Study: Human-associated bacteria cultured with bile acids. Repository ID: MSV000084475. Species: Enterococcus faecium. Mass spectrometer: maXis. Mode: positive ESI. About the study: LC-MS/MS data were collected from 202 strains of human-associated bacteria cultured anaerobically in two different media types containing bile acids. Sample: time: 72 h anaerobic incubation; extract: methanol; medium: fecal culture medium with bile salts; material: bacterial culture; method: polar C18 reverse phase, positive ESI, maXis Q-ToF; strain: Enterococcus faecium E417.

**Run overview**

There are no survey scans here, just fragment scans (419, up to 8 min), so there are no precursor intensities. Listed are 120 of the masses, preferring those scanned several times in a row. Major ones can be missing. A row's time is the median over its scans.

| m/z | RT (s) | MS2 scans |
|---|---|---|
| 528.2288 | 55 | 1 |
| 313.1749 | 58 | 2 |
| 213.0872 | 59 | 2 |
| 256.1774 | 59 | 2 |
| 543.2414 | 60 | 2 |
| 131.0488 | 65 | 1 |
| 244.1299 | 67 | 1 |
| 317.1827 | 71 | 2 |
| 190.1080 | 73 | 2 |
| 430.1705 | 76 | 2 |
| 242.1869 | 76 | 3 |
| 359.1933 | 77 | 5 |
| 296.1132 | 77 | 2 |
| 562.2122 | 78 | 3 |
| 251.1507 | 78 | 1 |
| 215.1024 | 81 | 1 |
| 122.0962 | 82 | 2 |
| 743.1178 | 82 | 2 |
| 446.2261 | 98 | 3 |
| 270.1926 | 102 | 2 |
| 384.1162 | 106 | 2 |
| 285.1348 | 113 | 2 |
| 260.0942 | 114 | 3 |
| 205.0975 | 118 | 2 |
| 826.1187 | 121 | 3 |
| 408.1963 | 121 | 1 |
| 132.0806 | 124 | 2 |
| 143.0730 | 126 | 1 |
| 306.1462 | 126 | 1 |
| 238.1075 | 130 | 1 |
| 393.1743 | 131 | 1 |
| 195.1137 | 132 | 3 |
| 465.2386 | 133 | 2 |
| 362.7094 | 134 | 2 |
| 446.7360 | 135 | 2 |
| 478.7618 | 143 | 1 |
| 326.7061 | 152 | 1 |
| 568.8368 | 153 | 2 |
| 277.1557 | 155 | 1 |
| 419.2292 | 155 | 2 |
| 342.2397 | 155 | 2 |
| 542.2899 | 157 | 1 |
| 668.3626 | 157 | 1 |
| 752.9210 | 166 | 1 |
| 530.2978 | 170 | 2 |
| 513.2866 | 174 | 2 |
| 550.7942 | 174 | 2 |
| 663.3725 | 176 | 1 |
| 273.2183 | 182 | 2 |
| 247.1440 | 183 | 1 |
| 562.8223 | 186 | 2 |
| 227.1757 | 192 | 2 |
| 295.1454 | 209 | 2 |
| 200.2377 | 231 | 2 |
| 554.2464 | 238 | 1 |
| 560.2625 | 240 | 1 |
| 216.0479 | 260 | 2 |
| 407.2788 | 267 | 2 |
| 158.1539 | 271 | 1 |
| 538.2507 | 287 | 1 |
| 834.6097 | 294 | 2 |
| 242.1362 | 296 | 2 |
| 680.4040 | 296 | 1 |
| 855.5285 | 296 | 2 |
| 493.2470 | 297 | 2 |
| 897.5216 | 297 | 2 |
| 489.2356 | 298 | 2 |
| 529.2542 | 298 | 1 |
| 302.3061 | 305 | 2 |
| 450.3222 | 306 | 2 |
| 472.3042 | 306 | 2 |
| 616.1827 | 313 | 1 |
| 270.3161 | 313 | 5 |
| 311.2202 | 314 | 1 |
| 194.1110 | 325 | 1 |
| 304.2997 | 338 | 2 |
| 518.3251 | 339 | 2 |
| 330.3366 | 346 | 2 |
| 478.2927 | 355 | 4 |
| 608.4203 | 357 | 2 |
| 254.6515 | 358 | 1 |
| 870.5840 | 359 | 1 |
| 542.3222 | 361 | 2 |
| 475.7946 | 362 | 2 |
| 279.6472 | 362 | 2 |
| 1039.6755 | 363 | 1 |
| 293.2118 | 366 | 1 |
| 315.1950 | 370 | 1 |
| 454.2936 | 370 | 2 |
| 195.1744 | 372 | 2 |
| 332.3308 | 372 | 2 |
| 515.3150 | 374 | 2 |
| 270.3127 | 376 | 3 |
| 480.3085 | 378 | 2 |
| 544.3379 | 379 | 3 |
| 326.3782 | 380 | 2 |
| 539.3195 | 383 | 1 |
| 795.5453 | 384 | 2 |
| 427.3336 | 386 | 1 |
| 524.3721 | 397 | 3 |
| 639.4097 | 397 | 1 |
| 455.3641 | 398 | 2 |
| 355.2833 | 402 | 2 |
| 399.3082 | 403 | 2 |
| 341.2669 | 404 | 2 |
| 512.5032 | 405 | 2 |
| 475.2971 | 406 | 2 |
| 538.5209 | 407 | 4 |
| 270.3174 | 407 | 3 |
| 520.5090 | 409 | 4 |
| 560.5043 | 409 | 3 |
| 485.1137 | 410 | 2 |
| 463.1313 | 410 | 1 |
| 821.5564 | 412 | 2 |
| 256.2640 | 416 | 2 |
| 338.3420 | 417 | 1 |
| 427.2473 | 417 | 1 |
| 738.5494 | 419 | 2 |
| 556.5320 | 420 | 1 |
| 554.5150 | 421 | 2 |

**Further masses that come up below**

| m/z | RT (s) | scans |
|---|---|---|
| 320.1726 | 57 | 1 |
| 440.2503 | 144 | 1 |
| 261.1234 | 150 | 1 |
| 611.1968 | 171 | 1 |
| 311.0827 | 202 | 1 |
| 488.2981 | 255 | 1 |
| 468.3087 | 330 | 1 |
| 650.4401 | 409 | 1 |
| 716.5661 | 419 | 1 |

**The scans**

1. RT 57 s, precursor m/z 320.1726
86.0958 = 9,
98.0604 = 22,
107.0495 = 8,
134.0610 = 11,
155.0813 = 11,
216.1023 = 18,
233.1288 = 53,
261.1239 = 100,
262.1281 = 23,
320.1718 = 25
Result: Tentatively N=C(N)NCCCC1NC(=O)C(Cc2ccc(O)cc2)NC1=O or a related isomer (C15H21N5O3, [M+H]+).
Assigned peaks: 86.0958: C5H12N+ | 98.0604: C5H8NO+ | 107.0495: C7H7O+ | 155.0813: C7H11N2O2+ | 216.1023: C13H14NO2+ | 233.1288: C13H17N2O2+ loss of C2H5N3O | 261.1239: C14H17N2O3+ loss of CH5N3 | 320.1718: precursor

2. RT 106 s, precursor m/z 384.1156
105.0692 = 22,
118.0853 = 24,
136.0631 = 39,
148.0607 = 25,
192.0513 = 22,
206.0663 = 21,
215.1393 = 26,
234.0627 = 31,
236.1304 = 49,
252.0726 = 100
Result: Likely S-N6-succinyladenosine, O=C(O)CC(Nc1ncnc2c1ncn2C1OC(CO)C(O)C1O)C(=O)O (C14H17N5O8, [M+H]+). Class: Purine nucleosides.
Structure candidates for C14H17N5O8 [M+H]+, most likely first: S-N6-succinyladenosine, O=C(O)CC(Nc1ncnc2c1ncn2C1OC(CO)C(O)C1O)C(=O)O, p=0.79 | not listed, p=0.21
Assigned peaks: 105.0692: C8H9+ | 118.0853: C5H12NO2+ | 136.0631: C7H8N2O+• | 192.0513: C7H6N5O2+ | 234.0627: C9H8N5O3+ | 252.0726: C9H10N5O4+

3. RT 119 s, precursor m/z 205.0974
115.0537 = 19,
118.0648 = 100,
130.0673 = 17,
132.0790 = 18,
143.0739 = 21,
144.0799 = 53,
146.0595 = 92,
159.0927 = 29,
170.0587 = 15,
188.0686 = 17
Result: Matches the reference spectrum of Tryptophan. Formula C11H12N2O2, ion [M+H]+, structure NC(Cc1c[nH]c2ccccc12)C(=O)O.
Assigned peaks: 115.0537: C9H7+ loss of C2H6N2O2 | 118.0648: C8H8N+ loss of C3H5NO2 | 144.0799: C10H10N+ loss of CH3NO2 | 146.0595: C9H8NO+ loss of C2H5NO

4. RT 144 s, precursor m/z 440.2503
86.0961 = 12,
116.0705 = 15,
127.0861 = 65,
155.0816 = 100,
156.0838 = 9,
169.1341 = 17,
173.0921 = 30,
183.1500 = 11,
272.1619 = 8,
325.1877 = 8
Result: Tentatively CC(C)CC(NC(=O)C1CCCN1C(=O)CN)C(=O)NCC(=O)N1CCCC1C(=O)O or a related isomer (C20H33N5O6, [M+H]+).
Structure candidates for C20H33N5O6 [M+H]+, most likely first: CC(C)CC(NC(=O)C1CCCN1C(=O)CN)C(=O)NCC(=O)N1CCCC1C(=O)O, p=0.39 | CCC(C)C(NC(=O)C1CCCN1C(=O)CN)C(=O)NCC(=O)N1CCCC1C(=O)O, p=0.15 | not listed, p=0.46
Assigned peaks: 86.0961: C5H12N+ | 116.0705: C5H10NO2+ | 127.0861: C6H11N2O+ | 155.0816: C7H11N2O2+ | 169.1341: C9H17N2O+ | 173.0921: C7H13N2O3+

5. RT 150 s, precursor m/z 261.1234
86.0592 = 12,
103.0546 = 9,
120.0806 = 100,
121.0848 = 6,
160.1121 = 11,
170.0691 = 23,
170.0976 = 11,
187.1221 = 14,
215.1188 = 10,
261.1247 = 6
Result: C14H16N2O3, [M+H]+: cyclo(Phe-4-Hyp) or an isomer (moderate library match). O=C1NC(Cc2ccccc2)C(=O)N2CC(O)CC12 The spectrum does not separate it from cyclo(-L-Phe-D-6-Hyp) (O=C1C(Cc2ccccc2)NC(=O)C2(O)CCCN12).
Assigned peaks: 103.0546: C8H7+ | 120.0806: C8H10N+ | 170.0691: C7H10N2O3+• | 187.1221: C12H15N2+ loss of C2H2O3 | 215.1188: C13H15N2O+ loss of CH2O2 | 261.1247: precursor

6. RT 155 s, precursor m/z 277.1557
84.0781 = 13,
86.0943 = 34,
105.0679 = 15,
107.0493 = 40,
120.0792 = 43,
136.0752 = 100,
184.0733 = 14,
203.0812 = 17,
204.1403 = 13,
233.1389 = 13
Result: Tentatively Cyclo(Tyr-Leu), CC(C)CC1NC(=O)C(Cc2ccc(O)cc2)NC1=O or a related isomer (C15H20N2O3, [M+H]+).
Structure candidates for C15H20N2O3 [M+H]+, most likely first: Cyclo(Tyr-Leu), CC(C)CC1NC(=O)C(Cc2ccc(O)cc2)NC1=O, p=0.23 | CCC(C)C1NC(=O)C(Cc2ccc(O)cc2)NC1=O, p=0.06 | not listed, p=0.71
Assigned peaks: 107.0493: C7H7O+ | 136.0752: C8H10NO+ | 203.0812: C11H11N2O2+ loss of C4H10O

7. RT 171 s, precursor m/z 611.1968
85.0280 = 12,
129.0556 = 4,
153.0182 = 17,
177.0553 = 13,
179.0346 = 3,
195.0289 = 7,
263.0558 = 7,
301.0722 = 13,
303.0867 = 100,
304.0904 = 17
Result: Tentatively Hesperidin, COc1ccc(C2CC(=O)c3c(O)cc(OC4OC(COC5OC(C)C(O)C(O)C5O)C(O)C(O)C4O)cc3O2)cc1O or a related isomer (C28H34O15, [M+H]+). Class: Flavonoids.
Assigned peaks: 85.0280: C4H5O2+ | 153.0182: C7H5O4+ | 177.0553: C10H9O3+ | 195.0289: C9H7O5+ | 263.0558: C13H11O6+ | 303.0867: C16H15O6+

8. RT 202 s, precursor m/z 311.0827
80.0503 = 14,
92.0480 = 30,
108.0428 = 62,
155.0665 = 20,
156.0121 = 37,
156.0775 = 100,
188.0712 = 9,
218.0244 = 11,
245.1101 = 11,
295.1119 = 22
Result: Tentatively Sulfadimethoxine, COc1cc(NS(=O)(=O)c2ccc(N)cc2)nc(OC)n1 (C12H14N4O4S, [M+H]+).
Structure candidates for C12H14N4O4S [M+H]+, most likely first: Sulfadimethoxine, COc1cc(NS(=O)(=O)c2ccc(N)cc2)nc(OC)n1, p=0.56 | Sulfadoxine, COc1ncnc(NS(=O)(=O)c2ccc(N)cc2)c1OC, p=0.05 | sulphamoprine, COc1cc(OC)nc(NS(=O)(=O)c2ccc(N)cc2)n1, p=0.03 | not listed, p=0.36
Assigned peaks: 80.0503: C5H6N+ | 108.0428: C4H4N4+• | 156.0121: C6H6NO2S+ | 188.0712: C11H10NO2+ | 218.0244: C9H6N4OS+•

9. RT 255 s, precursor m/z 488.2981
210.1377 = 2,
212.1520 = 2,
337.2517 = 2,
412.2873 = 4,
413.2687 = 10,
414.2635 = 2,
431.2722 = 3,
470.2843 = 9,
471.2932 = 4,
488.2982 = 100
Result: Tentatively glycocholic acid, CC(CCC(=O)NCC(=O)O)C1CCC2C3C(O)CC4CC(O)CCC4(C)C3CC(O)C12C or a related isomer (C26H43NO6, [M+Na]+). Class: Steroids and steroid derivatives.
Structure candidates for C26H43NO6 [M+Na]+, most likely first: glycocholic acid, CC(CCC(=O)NCC(=O)O)C1CCC2C3C(O)CC4CC(O)CCC4(C)C3CC(O)C12C, p=0.07 | CNC(=O)OC1CCC2(C)C(C1)CC(O)C1C2CC(O)C2(C)C(C(C)CCC(=O)O)CCC12, p=0.04 | CC(CCC(=O)NCC(=O)O)C1CCC2C3CC(O)C4CC(O)CCC4(C)C3CC(O)C12C, p=0.04 | not listed, p=0.85
Assigned peaks: 337.2517: C24H33O+ | 413.2687: C26H37O4+ | 414.2635: C25H36NO4+ | 470.2843: C26H41NNaO5+ loss of H2O | 471.2932: C26H42NNaO5+• | 488.2982: precursor

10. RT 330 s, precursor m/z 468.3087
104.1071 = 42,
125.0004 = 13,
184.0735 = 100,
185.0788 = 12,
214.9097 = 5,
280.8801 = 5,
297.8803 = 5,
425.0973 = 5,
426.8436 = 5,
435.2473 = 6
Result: [M+H]+ of LPC 14:0, C22H46NO7P (rule-based lipid annotation).
Assigned peaks: 104.1071: C5H14NO+ | 125.0004: C2H6O4P+ | 184.0735: C5H15NO4P+

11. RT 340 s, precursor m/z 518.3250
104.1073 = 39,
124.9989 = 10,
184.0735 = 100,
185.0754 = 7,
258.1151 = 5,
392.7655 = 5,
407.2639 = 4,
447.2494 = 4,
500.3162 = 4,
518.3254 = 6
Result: lysophosphatidylcholine; LPC 18:3; C26H48NO7P; [M+H]+.
Assigned peaks: 104.1073: C5H14NO+ | 124.9989: C2H6O4P+ | 184.0735: C5H15NO4P+ | 447.2494: C22H40O7P+ loss of C4H9N | 518.3254: precursor

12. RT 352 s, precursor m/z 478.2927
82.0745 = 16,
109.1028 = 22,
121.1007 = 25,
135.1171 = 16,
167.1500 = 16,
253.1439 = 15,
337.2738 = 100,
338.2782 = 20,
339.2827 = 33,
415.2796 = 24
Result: lysophosphatidylethanolamine; LPE 18:2; C23H44NO7P; [M+H]+. Double-bond position and branching are not determined.
Assigned peaks: 121.1007: C9H13+ | 135.1171: C10H15+ | 253.1439: C14H21O4+ | 337.2738: C21H37O3+

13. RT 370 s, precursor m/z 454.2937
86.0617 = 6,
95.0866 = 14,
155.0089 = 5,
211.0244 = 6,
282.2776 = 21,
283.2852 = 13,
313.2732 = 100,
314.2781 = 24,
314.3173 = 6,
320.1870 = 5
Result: Lipid: LPE 16:0 (C21H44NO7P, [M+H]+). The spectrum gives chain length, not branching or attachment site.
Assigned peaks: 282.2776: C18H36NO+ | 313.2732: C19H37O3+

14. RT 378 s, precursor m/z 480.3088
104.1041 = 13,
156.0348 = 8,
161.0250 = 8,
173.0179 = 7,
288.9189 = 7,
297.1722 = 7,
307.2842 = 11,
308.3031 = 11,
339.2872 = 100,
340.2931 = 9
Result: Lipid: LPE 18:1 (C23H46NO7P, [M+H]+).
Assigned peaks: 339.2872: C21H39O3+

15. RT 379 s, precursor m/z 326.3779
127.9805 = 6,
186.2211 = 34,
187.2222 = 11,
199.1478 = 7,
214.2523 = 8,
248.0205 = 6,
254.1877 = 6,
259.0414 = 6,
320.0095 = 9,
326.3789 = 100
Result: Tentatively Didecyl-dimethylammonium, CCCCCCCCCC[N+](C)(C)CCCCCCCCCC or a related isomer (C22H48N, [M]+).

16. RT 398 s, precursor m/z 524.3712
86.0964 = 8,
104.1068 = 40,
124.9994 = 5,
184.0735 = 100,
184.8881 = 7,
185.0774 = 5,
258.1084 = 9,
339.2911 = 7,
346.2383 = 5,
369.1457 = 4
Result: [M+H]+ of LPC 18:0, C26H54NO7P (rule-based lipid annotation). The spectrum gives chain length, not branching or attachment site.
Assigned peaks: 86.0964: C5H12N+ | 104.1068: C5H14NO+ | 124.9994: C2H6O4P+ | 184.0735: C5H15NO4P+ | 258.1084: C8H21NO6P+

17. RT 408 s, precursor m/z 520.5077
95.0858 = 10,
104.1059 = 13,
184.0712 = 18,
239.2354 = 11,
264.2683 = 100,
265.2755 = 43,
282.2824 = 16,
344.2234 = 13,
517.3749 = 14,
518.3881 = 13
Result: Level 3: Cer 18:1;O2/16:0 | C34H67NO3 | [M+H-H2O]+. Double-bond positions are not determined.
Assigned peaks: 95.0858: C7H11+ | 239.2354: C16H31O+ | 264.2683: C18H34N+

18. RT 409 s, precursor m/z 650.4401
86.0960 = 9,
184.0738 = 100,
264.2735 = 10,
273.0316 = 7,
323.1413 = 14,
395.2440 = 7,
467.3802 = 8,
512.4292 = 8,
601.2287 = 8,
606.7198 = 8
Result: Likely the lipid PC 25:1;O (C33H64NO9P, [M+H]+).
Assigned peaks: 86.0960: C5H12N+ | 184.0738: C5H15NO4P+ | 512.4292: C30H58NO5+

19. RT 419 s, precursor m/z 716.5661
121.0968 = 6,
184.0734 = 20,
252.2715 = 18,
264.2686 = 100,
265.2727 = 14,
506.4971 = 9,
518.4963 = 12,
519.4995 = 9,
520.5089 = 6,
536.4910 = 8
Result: Likely the lipid HexCer 34:1;O3 (C40H77NO9, [M+H]+).
Assigned peaks: 264.2686: C18H34N+ | 520.5089: C34H66NO2+

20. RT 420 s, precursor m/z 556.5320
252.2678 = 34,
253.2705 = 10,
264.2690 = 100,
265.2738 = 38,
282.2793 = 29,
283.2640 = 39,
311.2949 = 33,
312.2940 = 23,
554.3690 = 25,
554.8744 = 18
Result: A weak lead: Cer 34:0;O3, C34H69NO4, [M+H]+.
Assigned peaks: 252.2678: C17H34N+ | 264.2690: C18H34N+ | 282.2793: C18H36NO+ | 283.2640: C18H35O2+ | 311.2949: C20H39O2+

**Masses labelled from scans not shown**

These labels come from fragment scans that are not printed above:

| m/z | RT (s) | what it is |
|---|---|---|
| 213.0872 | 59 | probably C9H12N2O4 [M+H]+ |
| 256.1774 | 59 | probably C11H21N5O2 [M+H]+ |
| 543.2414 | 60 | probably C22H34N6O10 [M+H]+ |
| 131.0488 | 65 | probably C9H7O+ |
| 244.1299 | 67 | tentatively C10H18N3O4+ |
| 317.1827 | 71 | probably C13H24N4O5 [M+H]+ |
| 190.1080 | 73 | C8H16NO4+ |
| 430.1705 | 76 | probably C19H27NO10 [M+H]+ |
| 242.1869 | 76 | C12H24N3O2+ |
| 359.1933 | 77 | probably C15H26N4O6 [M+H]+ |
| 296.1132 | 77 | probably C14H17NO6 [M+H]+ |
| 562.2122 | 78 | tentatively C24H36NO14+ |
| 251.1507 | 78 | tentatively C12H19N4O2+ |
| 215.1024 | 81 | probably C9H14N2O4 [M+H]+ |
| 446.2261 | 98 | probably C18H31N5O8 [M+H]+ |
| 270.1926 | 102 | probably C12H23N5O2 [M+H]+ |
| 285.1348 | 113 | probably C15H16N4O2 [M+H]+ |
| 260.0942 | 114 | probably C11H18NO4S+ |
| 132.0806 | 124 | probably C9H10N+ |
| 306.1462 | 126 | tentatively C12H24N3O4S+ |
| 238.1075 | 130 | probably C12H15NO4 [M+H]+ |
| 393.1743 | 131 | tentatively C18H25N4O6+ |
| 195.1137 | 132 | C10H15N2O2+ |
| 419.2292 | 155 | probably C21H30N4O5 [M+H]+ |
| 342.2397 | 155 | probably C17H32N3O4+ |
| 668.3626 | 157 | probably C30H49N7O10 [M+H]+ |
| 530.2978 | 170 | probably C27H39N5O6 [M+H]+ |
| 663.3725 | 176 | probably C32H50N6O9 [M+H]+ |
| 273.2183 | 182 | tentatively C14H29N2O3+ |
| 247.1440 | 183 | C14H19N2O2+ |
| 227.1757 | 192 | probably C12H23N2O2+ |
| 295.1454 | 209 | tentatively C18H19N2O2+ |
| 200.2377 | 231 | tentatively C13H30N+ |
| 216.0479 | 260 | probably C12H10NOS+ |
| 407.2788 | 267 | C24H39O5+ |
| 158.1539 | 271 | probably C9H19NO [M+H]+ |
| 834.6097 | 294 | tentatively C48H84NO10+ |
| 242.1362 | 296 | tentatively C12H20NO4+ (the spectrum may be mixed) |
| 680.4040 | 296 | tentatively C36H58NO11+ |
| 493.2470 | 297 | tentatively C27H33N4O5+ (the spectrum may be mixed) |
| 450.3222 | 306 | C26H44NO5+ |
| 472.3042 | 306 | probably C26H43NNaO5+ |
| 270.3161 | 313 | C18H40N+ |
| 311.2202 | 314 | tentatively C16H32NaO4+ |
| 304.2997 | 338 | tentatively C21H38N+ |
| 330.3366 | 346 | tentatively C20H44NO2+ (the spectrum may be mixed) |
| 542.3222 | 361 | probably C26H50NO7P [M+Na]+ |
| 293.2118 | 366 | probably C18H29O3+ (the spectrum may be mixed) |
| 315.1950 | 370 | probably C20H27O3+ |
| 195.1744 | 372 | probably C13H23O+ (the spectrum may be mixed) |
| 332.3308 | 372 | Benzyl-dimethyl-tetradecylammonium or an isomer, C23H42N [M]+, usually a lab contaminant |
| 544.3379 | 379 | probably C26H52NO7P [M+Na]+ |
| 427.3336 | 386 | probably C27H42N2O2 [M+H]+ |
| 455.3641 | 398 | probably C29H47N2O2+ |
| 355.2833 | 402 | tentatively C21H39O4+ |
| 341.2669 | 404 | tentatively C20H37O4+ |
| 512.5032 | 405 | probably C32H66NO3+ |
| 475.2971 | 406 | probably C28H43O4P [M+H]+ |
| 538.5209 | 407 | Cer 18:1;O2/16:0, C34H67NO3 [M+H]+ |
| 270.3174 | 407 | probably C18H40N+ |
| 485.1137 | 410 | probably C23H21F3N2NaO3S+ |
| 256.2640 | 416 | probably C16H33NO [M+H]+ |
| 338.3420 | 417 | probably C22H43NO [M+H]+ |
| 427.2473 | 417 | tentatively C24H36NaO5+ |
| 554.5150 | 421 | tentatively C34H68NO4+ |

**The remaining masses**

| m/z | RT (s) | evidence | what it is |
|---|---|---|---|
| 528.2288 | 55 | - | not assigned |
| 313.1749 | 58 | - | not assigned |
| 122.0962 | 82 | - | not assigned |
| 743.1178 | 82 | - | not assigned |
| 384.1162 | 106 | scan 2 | likely S-N6-succinyladenosine, C14H17N5O8 [M+H]+ |
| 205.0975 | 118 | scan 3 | putatively Tryptophan, C11H12N2O2 [M+H]+ |
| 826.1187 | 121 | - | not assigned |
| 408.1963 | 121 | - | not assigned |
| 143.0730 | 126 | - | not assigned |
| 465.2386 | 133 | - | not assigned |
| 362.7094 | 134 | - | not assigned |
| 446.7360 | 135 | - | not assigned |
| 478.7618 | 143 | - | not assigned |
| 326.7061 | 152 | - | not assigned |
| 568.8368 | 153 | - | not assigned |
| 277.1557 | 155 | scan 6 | tentatively Cyclo(Tyr-Leu) or an isomer, C15H20N2O3 [M+H]+ |
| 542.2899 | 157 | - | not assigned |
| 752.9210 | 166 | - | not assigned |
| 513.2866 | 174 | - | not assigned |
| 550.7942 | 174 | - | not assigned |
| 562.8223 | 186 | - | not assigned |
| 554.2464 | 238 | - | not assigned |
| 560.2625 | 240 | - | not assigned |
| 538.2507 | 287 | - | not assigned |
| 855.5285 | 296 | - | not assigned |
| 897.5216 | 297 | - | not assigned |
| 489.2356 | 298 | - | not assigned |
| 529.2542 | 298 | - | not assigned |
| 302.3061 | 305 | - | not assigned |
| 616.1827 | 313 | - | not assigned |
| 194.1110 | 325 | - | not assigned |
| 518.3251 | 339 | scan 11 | LPC 18:3, C26H48NO7P [M+H]+ |
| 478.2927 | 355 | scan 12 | LPE 18:2, C23H44NO7P [M+H]+ |
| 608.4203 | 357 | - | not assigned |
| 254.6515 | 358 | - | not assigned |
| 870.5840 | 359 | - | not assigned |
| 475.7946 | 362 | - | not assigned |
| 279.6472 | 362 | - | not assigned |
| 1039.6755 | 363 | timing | probably [2M+H]+ of the molecule that gives 542.3222 (C26H50NO7P) |
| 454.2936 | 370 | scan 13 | LPE 16:0, C21H44NO7P [M+H]+ |
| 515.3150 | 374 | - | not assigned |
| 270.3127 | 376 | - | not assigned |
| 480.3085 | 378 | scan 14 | LPE 18:1, C23H46NO7P [M+H]+ |
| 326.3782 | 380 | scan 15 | tentatively Didecyl-dimethylammonium or an isomer, C22H48N [M]+, usually a lab contaminant |
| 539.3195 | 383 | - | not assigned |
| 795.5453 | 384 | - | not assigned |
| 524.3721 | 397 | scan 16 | LPC 18:0, C26H54NO7P [M+H]+ |
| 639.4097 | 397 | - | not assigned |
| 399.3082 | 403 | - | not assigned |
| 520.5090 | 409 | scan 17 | Cer 18:1;O2/16:0, C34H67NO3 [M+H-H2O]+ |
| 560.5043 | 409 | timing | probably [M+Na]+ of the molecule that gives 538.5209 (Cer 18:1;O2/16:0) |
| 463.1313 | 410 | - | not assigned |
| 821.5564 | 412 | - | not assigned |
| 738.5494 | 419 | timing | probably [M+Na]+ of the molecule that gives 716.5661 (likely HexCer 34:1;O3) |
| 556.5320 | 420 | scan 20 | tentatively Cer 34:0;O3, C34H69NO4 [M+H]+ |
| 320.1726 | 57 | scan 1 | tentatively N=C(N)NCCCC1NC(=O)C(Cc2ccc(O)cc2)NC1=O or an isomer, C15H21N5O3 [M+H]+ |
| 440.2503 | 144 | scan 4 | tentatively CC(C)CC(NC(=O)C1CCCN1C(=O)CN)C(=O)NCC(=O)N1CCCC1C(=O)O or an isomer, C20H33N5O6 [M+H]+ |
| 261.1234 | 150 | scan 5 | tentatively cyclo(Phe-4-Hyp) or an isomer, C14H16N2O3 [M+H]+ |
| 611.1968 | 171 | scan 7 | tentatively Hesperidin or an isomer, C28H34O15 [M+H]+ |
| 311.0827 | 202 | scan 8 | tentatively Sulfadimethoxine, C12H14N4O4S [M+H]+, often an added standard |
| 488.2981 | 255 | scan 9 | tentatively glycocholic acid or an isomer, C26H43NO6 [M+Na]+ |
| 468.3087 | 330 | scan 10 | LPC 14:0, C22H46NO7P [M+H]+ |
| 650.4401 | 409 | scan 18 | likely PC 25:1;O, C33H64NO9P [M+H]+ |
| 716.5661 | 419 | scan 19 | likely HexCer 34:1;O3, C40H77NO9 [M+H]+ |

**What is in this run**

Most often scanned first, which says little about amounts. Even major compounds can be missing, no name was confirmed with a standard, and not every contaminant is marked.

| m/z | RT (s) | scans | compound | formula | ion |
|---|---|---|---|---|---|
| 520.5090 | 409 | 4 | Cer 18:1;O2/16:0 | C34H67NO3 | [M+H-H2O]+ |
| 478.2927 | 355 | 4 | LPE 18:2 | C23H44NO7P | [M+H]+ |
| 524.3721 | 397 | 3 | LPC 18:0 | C26H54NO7P | [M+H]+ |
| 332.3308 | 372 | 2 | Benzyl-dimethyl-tetradecylammonium or an isomer, usually a lab contaminant | C23H42N | [M]+ |
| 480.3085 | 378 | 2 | LPE 18:1 | C23H46NO7P | [M+H]+ |
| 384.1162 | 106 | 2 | likely S-N6-succinyladenosine | C14H17N5O8 | [M+H]+ |
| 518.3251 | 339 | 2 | LPC 18:3 | C26H48NO7P | [M+H]+ |
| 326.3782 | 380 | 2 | tentatively Didecyl-dimethylammonium or an isomer, usually a lab contaminant | C22H48N | [M]+ |
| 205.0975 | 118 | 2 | putatively Tryptophan | C11H12N2O2 | [M+H]+ |
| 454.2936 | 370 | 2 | LPE 16:0 | C21H44NO7P | [M+H]+ |
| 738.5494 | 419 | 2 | likely HexCer 34:1;O3 | C40H77NO9 | probably [M+Na]+ |
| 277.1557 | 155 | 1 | tentatively Cyclo(Tyr-Leu) or an isomer | C15H20N2O3 | [M+H]+ |
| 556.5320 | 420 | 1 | tentatively Cer 34:0;O3 | C34H69NO4 | [M+H]+ |
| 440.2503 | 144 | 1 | tentatively CC(C)CC(NC(=O)C1CCCN1C(=O)CN)C(=O)NCC(=O)N1CCCC1C(=O)O or an isomer | C20H33N5O6 | [M+H]+ |
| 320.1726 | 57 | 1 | tentatively N=C(N)NCCCC1NC(=O)C(Cc2ccc(O)cc2)NC1=O or an isomer | C15H21N5O3 | [M+H]+ |
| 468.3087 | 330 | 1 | LPC 14:0 | C22H46NO7P | [M+H]+ |
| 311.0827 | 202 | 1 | tentatively Sulfadimethoxine, often an added standard | C12H14N4O4S | [M+H]+ |
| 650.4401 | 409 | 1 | likely PC 25:1;O | C33H64NO9P | [M+H]+ |
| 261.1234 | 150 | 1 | tentatively cyclo(Phe-4-Hyp) or an isomer | C14H16N2O3 | [M+H]+ |
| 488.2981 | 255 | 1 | tentatively glycocholic acid or an isomer | C26H43NO6 | [M+Na]+ |
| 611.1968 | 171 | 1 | tentatively Hesperidin or an isomer | C28H34O15 | [M+H]+ |